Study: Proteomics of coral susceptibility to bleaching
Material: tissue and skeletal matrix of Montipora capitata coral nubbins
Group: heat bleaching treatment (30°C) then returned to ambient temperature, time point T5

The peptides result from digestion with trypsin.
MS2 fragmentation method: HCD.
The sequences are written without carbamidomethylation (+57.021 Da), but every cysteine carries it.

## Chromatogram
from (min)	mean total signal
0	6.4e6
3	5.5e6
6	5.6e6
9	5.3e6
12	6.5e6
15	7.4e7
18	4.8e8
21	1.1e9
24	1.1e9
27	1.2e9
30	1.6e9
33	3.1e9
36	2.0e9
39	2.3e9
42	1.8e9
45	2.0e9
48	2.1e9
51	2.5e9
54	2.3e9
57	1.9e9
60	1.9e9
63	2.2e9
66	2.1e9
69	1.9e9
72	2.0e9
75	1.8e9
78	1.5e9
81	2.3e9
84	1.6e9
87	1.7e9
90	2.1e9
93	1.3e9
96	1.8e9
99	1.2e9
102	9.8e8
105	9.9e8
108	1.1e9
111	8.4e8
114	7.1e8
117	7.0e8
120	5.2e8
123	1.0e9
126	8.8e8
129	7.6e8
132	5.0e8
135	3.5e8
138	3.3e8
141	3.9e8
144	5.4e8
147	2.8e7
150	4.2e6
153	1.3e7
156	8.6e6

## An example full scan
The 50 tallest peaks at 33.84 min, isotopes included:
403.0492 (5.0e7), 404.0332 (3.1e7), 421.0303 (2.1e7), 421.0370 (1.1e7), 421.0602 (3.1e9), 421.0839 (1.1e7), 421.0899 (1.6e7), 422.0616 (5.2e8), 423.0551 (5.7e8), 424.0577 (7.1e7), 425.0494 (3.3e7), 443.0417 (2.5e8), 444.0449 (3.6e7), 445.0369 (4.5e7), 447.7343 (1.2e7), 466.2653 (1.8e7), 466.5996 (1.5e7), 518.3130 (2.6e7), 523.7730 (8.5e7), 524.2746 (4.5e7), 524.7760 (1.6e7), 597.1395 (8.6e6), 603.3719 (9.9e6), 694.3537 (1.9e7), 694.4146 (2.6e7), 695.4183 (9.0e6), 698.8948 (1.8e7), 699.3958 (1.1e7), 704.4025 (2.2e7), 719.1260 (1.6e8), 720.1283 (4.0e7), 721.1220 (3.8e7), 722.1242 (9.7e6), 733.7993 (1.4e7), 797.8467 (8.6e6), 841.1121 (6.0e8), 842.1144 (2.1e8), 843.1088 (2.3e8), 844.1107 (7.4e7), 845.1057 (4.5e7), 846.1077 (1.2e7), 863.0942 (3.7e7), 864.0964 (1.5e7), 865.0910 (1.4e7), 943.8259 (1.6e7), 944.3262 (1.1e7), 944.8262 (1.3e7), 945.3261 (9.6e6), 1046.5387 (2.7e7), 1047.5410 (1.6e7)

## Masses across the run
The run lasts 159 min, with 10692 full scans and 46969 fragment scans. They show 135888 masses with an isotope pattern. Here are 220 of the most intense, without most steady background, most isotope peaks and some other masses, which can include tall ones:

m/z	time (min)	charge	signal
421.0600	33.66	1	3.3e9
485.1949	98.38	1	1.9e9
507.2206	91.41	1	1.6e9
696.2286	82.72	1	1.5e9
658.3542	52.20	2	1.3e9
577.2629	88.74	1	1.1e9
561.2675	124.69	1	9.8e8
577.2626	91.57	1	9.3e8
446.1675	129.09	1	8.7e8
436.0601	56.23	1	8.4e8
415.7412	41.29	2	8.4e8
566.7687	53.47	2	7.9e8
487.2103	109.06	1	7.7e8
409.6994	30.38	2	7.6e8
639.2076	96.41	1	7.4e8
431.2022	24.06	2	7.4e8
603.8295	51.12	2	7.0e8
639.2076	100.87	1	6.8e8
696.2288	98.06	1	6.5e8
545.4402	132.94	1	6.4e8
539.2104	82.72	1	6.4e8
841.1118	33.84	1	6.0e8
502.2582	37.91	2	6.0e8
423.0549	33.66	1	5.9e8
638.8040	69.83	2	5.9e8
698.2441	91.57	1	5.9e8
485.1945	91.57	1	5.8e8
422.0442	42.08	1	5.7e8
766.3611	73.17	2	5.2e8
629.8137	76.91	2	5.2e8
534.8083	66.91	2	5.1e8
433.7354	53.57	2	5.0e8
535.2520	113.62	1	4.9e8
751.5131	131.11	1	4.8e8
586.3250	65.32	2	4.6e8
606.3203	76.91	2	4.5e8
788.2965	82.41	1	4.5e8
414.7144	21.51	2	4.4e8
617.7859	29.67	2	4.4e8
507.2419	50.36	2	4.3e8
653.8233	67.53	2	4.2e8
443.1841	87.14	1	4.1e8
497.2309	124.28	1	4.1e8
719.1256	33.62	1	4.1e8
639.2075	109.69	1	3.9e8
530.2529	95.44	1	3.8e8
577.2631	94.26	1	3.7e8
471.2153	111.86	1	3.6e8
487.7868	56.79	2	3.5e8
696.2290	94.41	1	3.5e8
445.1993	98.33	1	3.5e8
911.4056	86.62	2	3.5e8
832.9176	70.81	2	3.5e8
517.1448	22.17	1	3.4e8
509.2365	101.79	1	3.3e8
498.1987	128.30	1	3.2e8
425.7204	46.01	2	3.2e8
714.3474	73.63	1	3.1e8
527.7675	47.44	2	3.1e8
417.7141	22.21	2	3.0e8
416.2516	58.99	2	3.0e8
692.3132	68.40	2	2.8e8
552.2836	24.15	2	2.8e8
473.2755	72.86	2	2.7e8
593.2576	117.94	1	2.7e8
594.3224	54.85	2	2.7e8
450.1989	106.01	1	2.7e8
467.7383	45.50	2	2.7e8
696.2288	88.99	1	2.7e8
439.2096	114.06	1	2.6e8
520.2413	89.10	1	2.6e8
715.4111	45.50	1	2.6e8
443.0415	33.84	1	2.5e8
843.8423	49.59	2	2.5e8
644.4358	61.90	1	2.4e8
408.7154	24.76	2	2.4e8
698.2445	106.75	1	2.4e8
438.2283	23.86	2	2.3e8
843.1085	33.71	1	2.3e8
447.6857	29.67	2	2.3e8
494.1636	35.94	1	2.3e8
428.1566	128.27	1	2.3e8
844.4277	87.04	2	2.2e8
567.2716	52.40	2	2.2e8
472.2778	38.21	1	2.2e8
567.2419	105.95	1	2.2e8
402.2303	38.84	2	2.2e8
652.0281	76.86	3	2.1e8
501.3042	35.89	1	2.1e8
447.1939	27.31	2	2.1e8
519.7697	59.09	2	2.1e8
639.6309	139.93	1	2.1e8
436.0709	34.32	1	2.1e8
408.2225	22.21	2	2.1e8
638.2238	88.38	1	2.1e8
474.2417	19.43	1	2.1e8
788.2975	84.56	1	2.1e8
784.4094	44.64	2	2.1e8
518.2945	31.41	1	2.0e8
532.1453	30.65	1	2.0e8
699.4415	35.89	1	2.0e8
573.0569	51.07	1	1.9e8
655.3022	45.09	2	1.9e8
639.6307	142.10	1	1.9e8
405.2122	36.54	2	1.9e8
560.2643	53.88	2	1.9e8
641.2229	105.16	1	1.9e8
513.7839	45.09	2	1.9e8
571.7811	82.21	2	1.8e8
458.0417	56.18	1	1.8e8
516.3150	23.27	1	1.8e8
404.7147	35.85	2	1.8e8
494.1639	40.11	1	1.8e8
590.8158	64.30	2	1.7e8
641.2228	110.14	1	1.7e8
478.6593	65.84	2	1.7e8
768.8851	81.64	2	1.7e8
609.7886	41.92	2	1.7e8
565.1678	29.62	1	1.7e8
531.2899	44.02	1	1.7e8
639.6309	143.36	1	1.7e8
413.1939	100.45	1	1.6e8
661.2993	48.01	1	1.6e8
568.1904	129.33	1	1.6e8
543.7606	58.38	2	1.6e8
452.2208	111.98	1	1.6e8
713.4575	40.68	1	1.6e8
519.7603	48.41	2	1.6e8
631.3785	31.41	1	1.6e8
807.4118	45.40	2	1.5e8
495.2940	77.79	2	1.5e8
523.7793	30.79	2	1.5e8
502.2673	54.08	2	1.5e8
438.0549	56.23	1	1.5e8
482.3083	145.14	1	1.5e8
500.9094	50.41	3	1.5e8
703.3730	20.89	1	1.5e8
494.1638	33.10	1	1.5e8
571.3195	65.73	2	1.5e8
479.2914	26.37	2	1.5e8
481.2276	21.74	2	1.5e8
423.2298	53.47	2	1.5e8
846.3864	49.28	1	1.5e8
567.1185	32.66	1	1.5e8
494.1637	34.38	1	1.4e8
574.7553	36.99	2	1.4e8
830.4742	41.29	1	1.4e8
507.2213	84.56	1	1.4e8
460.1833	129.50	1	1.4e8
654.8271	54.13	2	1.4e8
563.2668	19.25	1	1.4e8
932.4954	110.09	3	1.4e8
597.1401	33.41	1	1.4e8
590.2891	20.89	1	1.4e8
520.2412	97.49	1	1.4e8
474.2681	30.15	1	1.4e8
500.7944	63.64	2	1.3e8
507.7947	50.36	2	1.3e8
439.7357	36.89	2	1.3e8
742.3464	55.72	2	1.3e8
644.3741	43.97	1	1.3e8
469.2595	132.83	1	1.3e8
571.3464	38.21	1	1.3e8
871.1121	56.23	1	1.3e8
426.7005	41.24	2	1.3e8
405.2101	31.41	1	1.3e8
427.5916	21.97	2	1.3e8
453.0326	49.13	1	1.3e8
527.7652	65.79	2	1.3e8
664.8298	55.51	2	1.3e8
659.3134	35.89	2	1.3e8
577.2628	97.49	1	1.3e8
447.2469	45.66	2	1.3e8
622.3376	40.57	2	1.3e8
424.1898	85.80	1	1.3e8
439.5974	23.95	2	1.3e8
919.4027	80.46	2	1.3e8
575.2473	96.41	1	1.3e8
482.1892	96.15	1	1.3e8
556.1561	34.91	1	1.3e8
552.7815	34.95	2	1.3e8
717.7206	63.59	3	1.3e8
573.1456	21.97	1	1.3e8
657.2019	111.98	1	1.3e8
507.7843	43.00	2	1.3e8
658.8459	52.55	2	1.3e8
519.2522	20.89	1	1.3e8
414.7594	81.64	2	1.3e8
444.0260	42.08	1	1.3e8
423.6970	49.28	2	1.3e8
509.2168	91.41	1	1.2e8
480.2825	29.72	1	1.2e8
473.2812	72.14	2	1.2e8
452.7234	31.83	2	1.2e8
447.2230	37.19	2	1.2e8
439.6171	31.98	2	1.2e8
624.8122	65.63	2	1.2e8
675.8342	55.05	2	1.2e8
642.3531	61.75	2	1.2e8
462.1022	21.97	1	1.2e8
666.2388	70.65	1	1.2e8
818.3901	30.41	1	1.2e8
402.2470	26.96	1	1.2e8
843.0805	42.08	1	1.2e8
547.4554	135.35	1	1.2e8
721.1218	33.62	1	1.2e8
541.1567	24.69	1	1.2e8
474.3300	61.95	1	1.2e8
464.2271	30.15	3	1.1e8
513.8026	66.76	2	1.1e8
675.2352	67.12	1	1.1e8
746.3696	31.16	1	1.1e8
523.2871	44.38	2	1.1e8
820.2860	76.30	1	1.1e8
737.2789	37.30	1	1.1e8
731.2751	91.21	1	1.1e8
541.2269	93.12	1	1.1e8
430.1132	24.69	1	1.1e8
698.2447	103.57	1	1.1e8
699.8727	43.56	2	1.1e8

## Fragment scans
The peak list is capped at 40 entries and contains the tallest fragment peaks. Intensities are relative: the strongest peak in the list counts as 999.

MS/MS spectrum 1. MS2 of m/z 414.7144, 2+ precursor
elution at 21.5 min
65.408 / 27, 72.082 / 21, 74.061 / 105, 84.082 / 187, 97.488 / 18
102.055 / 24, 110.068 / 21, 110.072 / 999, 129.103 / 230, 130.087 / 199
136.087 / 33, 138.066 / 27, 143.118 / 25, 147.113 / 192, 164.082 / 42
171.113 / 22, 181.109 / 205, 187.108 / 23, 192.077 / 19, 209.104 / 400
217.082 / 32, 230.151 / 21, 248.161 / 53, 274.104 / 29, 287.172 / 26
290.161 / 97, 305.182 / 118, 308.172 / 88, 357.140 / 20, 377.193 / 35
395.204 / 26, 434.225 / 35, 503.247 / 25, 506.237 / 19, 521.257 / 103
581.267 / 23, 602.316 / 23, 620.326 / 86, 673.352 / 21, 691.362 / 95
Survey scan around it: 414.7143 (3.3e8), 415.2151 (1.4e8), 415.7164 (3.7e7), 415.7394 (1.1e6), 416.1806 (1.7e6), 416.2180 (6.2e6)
Assigned peaks: 72.082: imm. V; 74.061: imm. T; 84.082: imm. K-NH3; 102.055: imm. E; 110.072: imm. H; 129.103: y1-H2O; 130.087: y1-NH3; 143.118: AV-CO internal; 147.113: y1; 171.113: AV internal; 181.109: a2; 187.108: VS internal; 209.104: b2; 217.082: SE internal; 230.151: y2-H2O; 248.161: y2; 274.104: SEG internal; 287.172: y3-H2O; 290.161: b3-H2O; 305.182: y3; 308.172: b3; 377.193: b4-H2O; 395.204: b4; 434.225: y4; 503.247: y5-H2O; 506.237: b5-H2O; 521.257: y5; 581.267: b6; 602.316: y6-H2O; 620.326: y6; 673.352: y7-H2O; 691.362: y7
Peptide matches:
* HAVSEGTK: almost certain

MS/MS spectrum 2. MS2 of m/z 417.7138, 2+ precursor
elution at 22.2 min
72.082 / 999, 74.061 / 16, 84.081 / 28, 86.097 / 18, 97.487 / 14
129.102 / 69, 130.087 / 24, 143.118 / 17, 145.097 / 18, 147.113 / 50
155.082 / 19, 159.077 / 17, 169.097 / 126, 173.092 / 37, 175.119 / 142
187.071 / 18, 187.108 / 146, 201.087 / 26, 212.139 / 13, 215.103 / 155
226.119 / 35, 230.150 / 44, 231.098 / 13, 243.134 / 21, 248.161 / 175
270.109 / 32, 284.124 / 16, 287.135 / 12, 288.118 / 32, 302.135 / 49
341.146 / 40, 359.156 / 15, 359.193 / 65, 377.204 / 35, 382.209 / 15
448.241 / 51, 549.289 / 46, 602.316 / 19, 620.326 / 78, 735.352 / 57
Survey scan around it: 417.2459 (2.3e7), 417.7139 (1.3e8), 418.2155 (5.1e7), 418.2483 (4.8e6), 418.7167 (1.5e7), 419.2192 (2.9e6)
Assigned peaks: 72.082: imm. V; 74.061: imm. T; 84.081: imm. K-NH3; 129.102: y1-H2O; 130.087: y1-NH3; 145.097: AT-CO internal; 147.113: y1; 155.082: AT-H2O internal; 159.077: DA-CO internal; 173.092: AT internal; 187.071: DA internal; 187.108: a2; 201.087: AE internal; 215.103: b2; 230.150: y2-H2O; 231.098: ET internal; 248.161: y2; 270.109: DAT-H2O internal; 284.124: TAE-H2O internal; 288.118: DAT internal; 302.135: TAE internal; 359.156: DATA internal; 359.193: y3-H2O; 377.204: y3; 448.241: y4; 549.289: y5; 602.316: y6-H2O; 620.326: y6; 735.352: y7
Peptide matches:
* VDATAETK: almost certain

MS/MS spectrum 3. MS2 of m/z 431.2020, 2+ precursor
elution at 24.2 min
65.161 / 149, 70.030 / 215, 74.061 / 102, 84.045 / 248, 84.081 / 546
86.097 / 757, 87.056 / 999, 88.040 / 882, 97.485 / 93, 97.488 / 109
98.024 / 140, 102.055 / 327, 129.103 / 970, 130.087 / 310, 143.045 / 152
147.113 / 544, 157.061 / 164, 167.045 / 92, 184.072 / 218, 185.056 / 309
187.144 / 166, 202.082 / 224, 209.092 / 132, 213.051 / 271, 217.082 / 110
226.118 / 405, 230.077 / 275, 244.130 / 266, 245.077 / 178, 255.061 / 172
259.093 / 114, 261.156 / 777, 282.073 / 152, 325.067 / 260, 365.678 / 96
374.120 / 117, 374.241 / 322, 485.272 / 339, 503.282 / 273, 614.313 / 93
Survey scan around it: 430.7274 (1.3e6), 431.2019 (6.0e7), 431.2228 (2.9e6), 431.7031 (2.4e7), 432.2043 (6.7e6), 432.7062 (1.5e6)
Assigned peaks: 84.045: imm. E-H2O; 84.081: imm. K-NH3; 86.097: imm. L/I; 87.056: a1; 88.040: imm. D; 102.055: imm. E; 129.103: y1-H2O; 130.087: y1-NH3; 147.113: y1; 202.082: a2; 213.051: b2-NH3; 217.082: DE-CO internal; 230.077: b2; 244.130: y2-NH3; 245.077: DE internal; 259.093: EE internal; 261.156: y2; 374.120: DEE internal; 374.241: y3; 485.272: y4-H2O; 503.282: y4; 614.313: y5-H2O
Peptide matches:
* NDEELNK: highly likely
* NDEEINK: less likely
The I/L forms fit the peaks equally well.

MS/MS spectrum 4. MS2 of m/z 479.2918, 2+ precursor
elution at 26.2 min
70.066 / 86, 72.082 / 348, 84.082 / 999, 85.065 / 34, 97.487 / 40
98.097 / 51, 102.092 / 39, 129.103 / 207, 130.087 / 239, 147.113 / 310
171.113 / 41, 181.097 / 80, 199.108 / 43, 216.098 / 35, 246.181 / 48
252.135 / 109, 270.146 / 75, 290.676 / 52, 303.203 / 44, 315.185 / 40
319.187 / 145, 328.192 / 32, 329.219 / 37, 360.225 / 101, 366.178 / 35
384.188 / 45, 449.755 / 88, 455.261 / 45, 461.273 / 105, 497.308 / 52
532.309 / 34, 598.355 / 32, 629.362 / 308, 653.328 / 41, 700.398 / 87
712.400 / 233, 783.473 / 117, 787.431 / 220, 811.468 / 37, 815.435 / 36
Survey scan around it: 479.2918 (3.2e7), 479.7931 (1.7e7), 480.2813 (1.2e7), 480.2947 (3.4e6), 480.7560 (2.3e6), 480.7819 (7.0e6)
Assigned peaks: 70.066: imm. P; 72.082: imm. V; 84.082: imm. K-NH3; 129.103: y1-H2O; 130.087: y1-NH3; 147.113: y1; 216.098: TGG internal; 246.181: y2; 252.135: PAT-H2O internal; 270.146: PAT internal; 290.676: b6-H2O++; 303.203: y3; 315.185: y7++; 319.187: b7-H2O++; 328.192: b7++; 329.219: b3; 360.225: y4; 384.188: PATGG internal; 461.273: y5; 497.308: b5; 532.309: y6; 598.355: b6; 629.362: y7; 700.398: y8; 712.400: b8; 783.473: a9; 787.431: y9; 811.468: b9
Peptide matches:
* K(+42.05)SAPATGGVK: highly likely

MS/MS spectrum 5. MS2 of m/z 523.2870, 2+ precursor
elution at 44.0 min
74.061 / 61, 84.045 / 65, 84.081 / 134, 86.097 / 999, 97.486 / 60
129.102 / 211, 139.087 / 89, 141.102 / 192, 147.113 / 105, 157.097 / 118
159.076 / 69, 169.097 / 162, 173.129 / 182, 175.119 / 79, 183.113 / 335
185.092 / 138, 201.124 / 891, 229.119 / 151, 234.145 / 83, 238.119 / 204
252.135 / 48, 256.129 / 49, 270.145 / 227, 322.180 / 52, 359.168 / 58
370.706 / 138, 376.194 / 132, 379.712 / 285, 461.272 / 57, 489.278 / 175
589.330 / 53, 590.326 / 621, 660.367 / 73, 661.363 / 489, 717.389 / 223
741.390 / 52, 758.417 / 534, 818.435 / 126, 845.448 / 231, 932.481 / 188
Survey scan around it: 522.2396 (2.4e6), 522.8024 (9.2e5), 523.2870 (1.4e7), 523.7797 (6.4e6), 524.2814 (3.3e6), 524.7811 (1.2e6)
Assigned peaks: 74.061: imm. T; 86.097: imm. L/I; 141.102: PA-CO internal; 157.097: SP-CO internal; 169.097: PA internal; 173.129: a2; 175.119: y1; 183.113: b2-H2O; 185.092: SP internal; 201.124: b2; 238.119: SPA-H2O internal; 256.129: SPA internal; 270.145: b3-H2O; 322.180: y6-H2O++; 359.168: y3-NH3; 370.706: y7-H2O++; 376.194: y3; 379.712: y7++; 489.278: y4; 590.326: y5; 661.363: y6; 741.390: y7-NH3; 758.417: y7; 845.448: y8; 932.481: y9
Peptide matches:
* LSSPATLNSR: almost certain

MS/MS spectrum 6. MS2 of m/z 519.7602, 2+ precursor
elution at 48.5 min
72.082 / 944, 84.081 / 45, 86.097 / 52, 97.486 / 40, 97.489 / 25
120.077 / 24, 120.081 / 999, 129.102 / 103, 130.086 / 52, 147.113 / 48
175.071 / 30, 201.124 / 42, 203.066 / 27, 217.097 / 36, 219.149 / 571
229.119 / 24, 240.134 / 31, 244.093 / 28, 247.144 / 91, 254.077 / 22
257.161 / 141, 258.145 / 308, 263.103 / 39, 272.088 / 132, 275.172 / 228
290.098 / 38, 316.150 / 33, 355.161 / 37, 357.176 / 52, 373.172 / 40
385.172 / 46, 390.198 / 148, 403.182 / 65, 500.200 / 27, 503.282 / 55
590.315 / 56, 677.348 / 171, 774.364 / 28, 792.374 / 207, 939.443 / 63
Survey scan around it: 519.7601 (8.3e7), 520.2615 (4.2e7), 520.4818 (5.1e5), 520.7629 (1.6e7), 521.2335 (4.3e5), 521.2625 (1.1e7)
Assigned peaks: 72.082: imm. V; 84.081: imm. K-NH3; 86.097: imm. L/I; 120.081: imm. F; 129.102: y1-H2O; 130.086: y1-NH3; 147.113: y1; 175.071: SS internal; 201.124: SL internal; 203.066: DS internal; 219.149: a2; 229.119: LD internal; 244.093: DQ internal; 247.144: b2; 257.161: y2-H2O; 258.145: y2-NH3; 263.103: FD internal; 272.088: DSS-H2O internal; 275.172: y2; 290.098: DSS internal; 316.150: SLD internal; 357.176: LDQ internal; 373.172: y3-NH3; 390.198: y3; 403.182: DSSL internal; 503.282: y4; 590.315: y5; 677.348: y6; 774.364: y7-H2O; 792.374: y7; 939.443: y8
Peptide matches:
* VFDSSLDQK: almost certain

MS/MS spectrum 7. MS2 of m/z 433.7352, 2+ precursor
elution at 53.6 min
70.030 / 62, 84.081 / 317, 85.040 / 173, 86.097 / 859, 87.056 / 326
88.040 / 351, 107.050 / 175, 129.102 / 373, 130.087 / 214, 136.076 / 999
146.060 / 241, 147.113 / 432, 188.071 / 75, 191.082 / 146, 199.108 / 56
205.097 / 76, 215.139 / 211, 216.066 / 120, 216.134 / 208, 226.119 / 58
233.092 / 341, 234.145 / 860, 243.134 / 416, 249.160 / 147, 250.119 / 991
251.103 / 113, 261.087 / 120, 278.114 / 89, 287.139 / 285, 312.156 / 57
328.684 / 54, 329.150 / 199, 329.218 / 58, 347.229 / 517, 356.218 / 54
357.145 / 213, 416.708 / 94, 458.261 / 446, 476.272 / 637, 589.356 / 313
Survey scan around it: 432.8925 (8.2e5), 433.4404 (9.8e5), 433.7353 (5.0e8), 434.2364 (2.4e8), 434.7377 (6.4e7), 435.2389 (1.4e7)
Assigned peaks: 84.081: imm. K-NH3; 86.097: imm. L/I; 87.056: a1; 129.102: y1-H2O; 130.087: y1-NH3; 136.076: imm. Y; 147.113: y1; 215.139: IE-CO internal; 216.134: y2-H2O; 234.145: y2; 243.134: IE internal; 250.119: a2; 261.087: b2-NH3; 278.114: b2; 329.218: y3-H2O; 347.229: y3; 356.218: IEL internal; 458.261: y4-H2O; 476.272: y4; 589.356: y5
Peptide matches:
* NYIELSK: almost certain

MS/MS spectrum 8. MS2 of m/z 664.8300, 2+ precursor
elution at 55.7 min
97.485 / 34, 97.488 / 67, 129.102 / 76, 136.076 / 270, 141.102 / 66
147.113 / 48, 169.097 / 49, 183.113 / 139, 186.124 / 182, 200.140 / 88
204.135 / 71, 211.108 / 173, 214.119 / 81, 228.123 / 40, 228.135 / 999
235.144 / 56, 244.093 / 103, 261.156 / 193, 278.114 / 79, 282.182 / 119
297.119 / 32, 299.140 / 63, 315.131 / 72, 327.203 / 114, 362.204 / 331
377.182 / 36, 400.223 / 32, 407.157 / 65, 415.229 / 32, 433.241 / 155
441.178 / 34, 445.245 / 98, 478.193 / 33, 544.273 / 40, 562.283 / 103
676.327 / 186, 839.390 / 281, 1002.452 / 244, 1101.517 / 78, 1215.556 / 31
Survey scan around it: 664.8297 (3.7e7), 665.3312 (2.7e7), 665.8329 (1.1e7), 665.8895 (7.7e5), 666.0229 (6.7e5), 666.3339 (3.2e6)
Assigned peaks: 129.102: y1-H2O; 136.076: imm. Y; 147.113: y1; 186.124: y2-H2O; 200.140: a2; 204.135: y2; 211.108: b2-NH3; 214.119: NV internal; 228.135: b2; 244.093: NE internal; 261.156: y3; 278.114: YN internal; 297.119: NEA-H2O internal; 315.131: NEA internal; 327.203: b3; 362.204: y4; 377.182: NVY internal; 407.157: YNE internal; 415.229: y5-H2O; 433.241: y5; 441.178: YYN internal; 478.193: YNEA internal; 544.273: y6-H2O; 562.283: y6; 676.327: y7; 839.390: y8; 1002.452: y9; 1101.517: y10; 1215.556: y11
Peptide matches:
* INVYYNEATGGK: almost certain

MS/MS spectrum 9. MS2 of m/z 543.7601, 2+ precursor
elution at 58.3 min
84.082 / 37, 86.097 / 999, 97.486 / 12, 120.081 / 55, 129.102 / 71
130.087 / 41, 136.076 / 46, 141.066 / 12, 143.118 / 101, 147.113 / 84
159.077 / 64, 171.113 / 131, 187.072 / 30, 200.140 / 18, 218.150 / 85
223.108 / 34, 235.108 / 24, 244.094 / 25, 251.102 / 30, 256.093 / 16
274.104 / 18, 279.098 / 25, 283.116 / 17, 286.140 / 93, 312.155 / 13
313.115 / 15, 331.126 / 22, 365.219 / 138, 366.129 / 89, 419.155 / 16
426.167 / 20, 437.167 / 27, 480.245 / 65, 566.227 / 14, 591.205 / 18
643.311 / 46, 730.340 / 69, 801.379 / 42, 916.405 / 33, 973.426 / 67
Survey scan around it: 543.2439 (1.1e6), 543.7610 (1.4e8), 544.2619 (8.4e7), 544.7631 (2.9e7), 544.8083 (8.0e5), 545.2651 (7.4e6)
Assigned peaks: 84.082: imm. K-NH3; 86.097: imm. L/I; 120.081: imm. F; 129.102: y1-H2O; 130.087: y1-NH3; 136.076: imm. Y; 141.066: AS-H2O internal; 143.118: a2; 147.113: y1; 159.077: AS internal; 171.113: b2; 187.072: DA internal; 200.140: y2-H2O; 218.150: y2; 223.108: SY-CO internal; 244.094: GDA internal; 251.102: SY internal; 256.093: DAS-H2O internal; 274.104: DAS internal; 279.098: YN(+0.98) internal; 286.140: b3; 331.126: GDAS internal; 365.219: y3; 366.129: SYN(+0.98) internal; 426.167: YN(+0.98)F internal; 437.167: DASY internal; 480.245: y4; 643.311: y5; 730.340: y6; 801.379: y7; 916.405: y8; 973.426: y9
Peptide matches:
* LGDASYN(+0.98)FAK: almost certain

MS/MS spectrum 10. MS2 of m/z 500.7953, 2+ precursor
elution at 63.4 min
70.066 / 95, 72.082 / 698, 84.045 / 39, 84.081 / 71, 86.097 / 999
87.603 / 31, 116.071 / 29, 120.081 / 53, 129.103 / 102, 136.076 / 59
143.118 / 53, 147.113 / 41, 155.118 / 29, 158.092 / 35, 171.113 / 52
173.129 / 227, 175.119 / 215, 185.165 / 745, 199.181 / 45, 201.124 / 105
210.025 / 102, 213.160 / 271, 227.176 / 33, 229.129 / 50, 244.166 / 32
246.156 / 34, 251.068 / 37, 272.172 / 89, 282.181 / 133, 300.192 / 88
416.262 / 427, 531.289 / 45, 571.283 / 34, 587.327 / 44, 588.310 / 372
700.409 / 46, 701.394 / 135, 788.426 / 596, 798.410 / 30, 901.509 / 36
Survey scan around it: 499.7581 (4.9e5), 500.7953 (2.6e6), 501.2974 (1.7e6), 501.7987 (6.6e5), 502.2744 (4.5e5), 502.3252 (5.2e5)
Assigned peaks: 72.082: imm. V; 86.097: imm. L/I; 143.118: IG-CO internal; 158.092: y1-NH3; 171.113: IG internal; 173.129: LS-CO internal; 175.119: y1; 185.165: a2; 201.124: LS internal; 213.160: b2; 229.129: y2-NH3; 246.156: y2; 282.181: b3-H2O; 300.192: b3; 416.262: y4; 531.289: y5; 571.283: y6-NH3; 588.310: y6; 701.394: y7; 788.426: y8; 901.509: y9
Peptide matches:
* VLSIGDGIAR: almost certain

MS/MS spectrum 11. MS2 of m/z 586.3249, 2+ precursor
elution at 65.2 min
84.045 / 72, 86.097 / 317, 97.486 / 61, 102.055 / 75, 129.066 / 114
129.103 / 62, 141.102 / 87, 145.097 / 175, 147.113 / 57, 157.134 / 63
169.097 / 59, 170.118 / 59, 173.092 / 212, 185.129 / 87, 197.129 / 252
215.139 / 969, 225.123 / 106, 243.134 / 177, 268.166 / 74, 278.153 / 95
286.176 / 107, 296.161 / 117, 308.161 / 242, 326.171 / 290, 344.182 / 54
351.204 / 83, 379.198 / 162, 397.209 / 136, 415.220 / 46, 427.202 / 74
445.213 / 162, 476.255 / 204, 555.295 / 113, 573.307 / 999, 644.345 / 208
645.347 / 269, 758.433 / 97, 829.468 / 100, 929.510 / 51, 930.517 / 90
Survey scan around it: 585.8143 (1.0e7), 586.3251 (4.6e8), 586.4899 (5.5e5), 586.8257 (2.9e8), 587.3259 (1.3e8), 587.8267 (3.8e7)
Assigned peaks: 84.045: imm. E-H2O; 86.097: imm. L/I; 102.055: a1; 129.103: y1-H2O; 141.102: AP-CO internal; 145.097: TA-CO internal; 147.113: y1; 157.134: AL-CO internal; 169.097: AP internal; 173.092: TA internal; 185.129: AL internal; 215.139: a2; 225.123: b2-H2O; 243.134: b2; 268.166: ITA-H2O internal; 278.153: y2; 286.176: ITA internal; 296.161: PPT internal; 326.171: b3-H2O; 344.182: b3; 379.198: y3; 397.209: b4-H2O; 415.220: b4; 427.202: PPTM internal; 476.255: y4; 555.295: y5-H2O; 573.307: y5; 644.345: y6; 929.510: y9
Peptide matches:
* EITALAPPTMK: almost certain

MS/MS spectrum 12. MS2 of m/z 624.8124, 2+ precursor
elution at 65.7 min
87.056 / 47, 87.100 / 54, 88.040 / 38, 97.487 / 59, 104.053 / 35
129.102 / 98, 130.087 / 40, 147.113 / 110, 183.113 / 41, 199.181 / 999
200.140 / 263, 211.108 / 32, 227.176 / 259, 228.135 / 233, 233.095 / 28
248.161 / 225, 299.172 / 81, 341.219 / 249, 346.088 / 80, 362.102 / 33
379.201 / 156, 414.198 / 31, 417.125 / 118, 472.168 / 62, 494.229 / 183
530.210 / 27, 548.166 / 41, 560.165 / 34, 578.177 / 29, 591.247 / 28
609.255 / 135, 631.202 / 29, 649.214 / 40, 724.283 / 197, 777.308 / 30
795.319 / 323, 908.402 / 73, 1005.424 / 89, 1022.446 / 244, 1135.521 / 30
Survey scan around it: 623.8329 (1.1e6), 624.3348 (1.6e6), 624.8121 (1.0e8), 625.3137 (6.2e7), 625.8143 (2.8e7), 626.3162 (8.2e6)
Assigned peaks: 87.056: imm. N; 88.040: imm. D; 104.053: imm. M; 129.102: y1-H2O; 130.087: y1-NH3; 147.113: y1; 199.181: a2; 200.140: IN-CO internal; 227.176: b2; 228.135: IN internal; 233.095: MT internal; 248.161: y2; 299.172: NLA internal; 341.219: b3; 346.088: DDD internal; 362.102: DDM internal; 379.201: y3; 414.198: NLAD internal; 417.125: ADDD internal; 494.229: y4; 591.247: y5-H2O; 609.255: y5; 724.283: y6; 777.308: y7-H2O; 795.319: y7; 908.402: y8; 1005.424: y9-NH3; 1022.446: y9; 1135.521: y10
Peptide matches:
* LINLADDDMTK: almost certain

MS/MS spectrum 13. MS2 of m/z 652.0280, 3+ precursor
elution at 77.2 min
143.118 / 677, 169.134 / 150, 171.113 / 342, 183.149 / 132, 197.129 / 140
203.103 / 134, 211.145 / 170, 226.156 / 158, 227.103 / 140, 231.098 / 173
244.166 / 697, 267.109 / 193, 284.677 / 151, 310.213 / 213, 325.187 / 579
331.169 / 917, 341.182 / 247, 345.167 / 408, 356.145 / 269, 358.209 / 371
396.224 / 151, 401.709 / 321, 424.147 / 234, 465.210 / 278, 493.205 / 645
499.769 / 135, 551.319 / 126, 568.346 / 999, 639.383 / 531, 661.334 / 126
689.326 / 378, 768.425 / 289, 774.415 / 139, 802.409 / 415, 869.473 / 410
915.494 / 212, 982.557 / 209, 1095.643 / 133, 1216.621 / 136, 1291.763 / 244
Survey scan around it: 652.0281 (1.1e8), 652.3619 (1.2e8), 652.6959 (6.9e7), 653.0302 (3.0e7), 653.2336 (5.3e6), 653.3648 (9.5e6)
Assigned peaks: 143.118: a2; 169.134: PV-CO internal; 171.113: b2; 183.149: PL-CO internal; 197.129: PV internal; 203.103: TE-CO internal; 211.145: PL internal; 226.156: y2-H2O; 227.103: PE internal; 231.098: TE internal; 244.166: y2; 267.109: EH internal; 284.677: y5++; 310.213: PVL internal; 325.187: PLN internal; 341.182: y3-NH3; 356.145: PEE internal; 358.209: y3; 396.224: APLN internal; 493.205: PEEH internal; 551.319: y5-NH3; 568.346: y5; 639.383: y6; 689.326: PEEHPV internal; 768.425: y7; 869.473: y8; 982.557: y9; 1095.643: y10; 1291.763: y12
Peptide matches:
* VAPEEHPVLLTEAPLNPK: highly likely

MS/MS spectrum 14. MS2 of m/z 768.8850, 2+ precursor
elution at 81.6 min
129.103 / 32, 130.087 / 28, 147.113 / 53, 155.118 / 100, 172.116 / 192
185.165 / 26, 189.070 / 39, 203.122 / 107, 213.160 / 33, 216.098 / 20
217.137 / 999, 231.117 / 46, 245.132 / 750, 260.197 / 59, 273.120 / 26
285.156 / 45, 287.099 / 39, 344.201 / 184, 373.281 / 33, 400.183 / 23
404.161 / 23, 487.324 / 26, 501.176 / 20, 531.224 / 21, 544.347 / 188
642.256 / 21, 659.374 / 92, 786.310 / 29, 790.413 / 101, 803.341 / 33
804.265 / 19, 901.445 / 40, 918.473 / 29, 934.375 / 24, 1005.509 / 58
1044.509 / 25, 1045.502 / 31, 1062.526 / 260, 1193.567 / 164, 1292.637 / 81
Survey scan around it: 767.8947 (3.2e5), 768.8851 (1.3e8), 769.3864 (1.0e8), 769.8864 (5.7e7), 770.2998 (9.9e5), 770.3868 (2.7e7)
Assigned peaks: 129.103: y1-H2O; 130.087: y1-NH3; 147.113: y1; 185.165: IV-CO internal; 189.070: MG internal; 203.122: VM-CO internal; 213.160: IV internal; 216.098: SQ internal; 217.137: a2; 231.117: VM internal; 245.132: b2; 260.197: y2; 273.120: GSQ internal; 285.156: GNL internal; 287.099: DGN internal; 344.201: b3; 373.281: y3; 400.183: DGNL internal; 404.161: MGSQ internal; 487.324: y4; 544.347: y5; 659.374: y6; 790.413: y7; 901.445: y8-NH3; 918.473: y8; 1005.509: y9; 1044.509: y10-H2O; 1045.502: y10-NH3; 1062.526: y10; 1193.567: y11; 1292.637: y12
Peptide matches:
* MIVMGSQMDGNLLK: almost certain

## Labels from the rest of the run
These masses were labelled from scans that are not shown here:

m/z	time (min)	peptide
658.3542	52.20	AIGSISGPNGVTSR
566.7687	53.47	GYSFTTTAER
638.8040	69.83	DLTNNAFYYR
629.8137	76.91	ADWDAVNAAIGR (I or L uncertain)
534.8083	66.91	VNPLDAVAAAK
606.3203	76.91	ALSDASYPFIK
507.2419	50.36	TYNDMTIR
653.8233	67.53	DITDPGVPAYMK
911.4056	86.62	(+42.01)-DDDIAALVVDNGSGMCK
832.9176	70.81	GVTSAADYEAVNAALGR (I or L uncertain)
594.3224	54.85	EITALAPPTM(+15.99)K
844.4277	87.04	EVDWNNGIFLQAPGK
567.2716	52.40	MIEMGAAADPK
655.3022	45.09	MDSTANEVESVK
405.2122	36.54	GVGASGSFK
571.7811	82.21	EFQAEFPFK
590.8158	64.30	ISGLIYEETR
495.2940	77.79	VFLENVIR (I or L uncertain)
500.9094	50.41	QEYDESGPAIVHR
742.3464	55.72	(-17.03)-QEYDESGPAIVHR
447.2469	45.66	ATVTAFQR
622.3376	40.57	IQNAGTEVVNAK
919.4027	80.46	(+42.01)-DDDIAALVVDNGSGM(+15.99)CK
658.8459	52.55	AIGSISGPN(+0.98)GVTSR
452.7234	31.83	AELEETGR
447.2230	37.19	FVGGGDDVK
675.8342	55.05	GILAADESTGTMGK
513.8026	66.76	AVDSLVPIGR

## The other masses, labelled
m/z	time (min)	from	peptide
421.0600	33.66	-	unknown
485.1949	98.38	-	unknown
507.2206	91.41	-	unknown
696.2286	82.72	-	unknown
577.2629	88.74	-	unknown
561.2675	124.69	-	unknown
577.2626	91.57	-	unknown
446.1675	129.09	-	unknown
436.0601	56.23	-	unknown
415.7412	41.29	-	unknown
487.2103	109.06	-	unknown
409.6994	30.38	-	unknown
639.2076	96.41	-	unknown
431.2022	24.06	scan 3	NDEELNK
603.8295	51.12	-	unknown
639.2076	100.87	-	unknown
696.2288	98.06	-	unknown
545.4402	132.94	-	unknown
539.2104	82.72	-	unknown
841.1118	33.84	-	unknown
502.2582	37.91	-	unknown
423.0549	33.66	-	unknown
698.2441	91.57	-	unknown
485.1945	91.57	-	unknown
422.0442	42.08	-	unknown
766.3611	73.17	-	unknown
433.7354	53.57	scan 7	NYIELSK
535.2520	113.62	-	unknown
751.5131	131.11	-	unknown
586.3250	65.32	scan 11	EITALAPPTMK
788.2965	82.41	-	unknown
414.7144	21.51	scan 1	HAVSEGTK
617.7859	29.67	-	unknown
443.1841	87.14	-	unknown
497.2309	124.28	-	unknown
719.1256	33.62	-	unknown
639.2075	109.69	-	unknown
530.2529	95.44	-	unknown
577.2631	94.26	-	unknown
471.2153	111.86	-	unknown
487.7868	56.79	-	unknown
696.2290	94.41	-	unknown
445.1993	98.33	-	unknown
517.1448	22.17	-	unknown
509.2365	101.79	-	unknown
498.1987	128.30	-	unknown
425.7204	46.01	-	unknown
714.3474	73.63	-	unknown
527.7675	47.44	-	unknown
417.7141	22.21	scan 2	VDATAETK
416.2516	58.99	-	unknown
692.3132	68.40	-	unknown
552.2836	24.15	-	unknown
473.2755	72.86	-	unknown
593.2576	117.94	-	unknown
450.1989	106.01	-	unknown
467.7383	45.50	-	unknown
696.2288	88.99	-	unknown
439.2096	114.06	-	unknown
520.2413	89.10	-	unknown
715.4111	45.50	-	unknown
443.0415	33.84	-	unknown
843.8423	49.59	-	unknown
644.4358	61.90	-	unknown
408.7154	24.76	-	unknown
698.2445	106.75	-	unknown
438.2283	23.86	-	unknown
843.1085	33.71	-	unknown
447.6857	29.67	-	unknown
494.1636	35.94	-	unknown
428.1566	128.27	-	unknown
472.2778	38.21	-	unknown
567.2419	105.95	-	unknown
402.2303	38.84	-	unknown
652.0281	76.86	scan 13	VAPEEHPVLLTEAPLNPK
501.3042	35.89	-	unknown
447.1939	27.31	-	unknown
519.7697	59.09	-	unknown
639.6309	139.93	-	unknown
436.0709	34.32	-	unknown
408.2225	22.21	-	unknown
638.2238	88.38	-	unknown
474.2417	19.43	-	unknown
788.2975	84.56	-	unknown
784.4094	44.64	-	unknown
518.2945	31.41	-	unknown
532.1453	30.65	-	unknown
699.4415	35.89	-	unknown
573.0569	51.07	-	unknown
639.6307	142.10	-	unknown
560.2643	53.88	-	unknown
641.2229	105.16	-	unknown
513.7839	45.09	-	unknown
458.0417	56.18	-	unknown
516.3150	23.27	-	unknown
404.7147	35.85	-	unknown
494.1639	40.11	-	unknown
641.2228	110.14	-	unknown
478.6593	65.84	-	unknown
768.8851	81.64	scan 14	MIVMGSQMDGNLLK
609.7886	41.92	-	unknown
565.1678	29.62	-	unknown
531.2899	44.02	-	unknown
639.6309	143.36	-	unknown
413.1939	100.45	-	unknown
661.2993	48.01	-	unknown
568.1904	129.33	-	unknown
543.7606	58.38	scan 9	LGDASYN(+0.98)FAK
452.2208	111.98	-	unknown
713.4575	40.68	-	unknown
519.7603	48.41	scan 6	VFDSSLDQK
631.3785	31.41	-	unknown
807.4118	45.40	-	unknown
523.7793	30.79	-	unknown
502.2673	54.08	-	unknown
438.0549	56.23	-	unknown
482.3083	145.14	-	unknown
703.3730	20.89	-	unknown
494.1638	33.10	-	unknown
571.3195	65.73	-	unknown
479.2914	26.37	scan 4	K(+42.05)SAPATGGVK
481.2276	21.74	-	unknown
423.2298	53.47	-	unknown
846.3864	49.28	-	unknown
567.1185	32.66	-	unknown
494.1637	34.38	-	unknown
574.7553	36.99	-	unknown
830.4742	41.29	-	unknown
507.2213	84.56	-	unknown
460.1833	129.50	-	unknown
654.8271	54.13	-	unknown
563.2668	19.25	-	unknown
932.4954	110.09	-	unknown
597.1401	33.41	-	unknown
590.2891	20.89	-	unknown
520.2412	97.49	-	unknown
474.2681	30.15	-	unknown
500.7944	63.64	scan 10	VLSIGDGIAR
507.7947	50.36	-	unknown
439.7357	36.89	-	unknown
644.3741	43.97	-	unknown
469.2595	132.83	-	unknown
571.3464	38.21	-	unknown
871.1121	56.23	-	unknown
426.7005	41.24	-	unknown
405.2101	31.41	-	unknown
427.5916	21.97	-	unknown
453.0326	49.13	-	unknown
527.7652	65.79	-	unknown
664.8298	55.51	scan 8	INVYYNEATGGK
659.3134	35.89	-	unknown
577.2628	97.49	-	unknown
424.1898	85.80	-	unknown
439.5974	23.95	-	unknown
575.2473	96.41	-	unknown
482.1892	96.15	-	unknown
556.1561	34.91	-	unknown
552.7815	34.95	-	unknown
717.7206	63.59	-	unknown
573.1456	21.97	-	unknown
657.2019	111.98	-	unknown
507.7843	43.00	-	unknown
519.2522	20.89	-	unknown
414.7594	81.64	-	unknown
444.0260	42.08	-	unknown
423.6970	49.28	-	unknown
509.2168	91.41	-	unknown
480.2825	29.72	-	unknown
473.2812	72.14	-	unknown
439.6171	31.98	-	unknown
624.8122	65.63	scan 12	LINLADDDMTK
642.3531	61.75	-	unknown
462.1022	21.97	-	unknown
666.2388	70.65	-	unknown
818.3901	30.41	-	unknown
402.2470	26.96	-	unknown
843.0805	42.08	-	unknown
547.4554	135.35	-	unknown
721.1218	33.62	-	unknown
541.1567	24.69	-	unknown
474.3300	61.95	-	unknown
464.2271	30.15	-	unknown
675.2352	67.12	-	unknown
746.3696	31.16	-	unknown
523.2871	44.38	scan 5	LSSPATLNSR
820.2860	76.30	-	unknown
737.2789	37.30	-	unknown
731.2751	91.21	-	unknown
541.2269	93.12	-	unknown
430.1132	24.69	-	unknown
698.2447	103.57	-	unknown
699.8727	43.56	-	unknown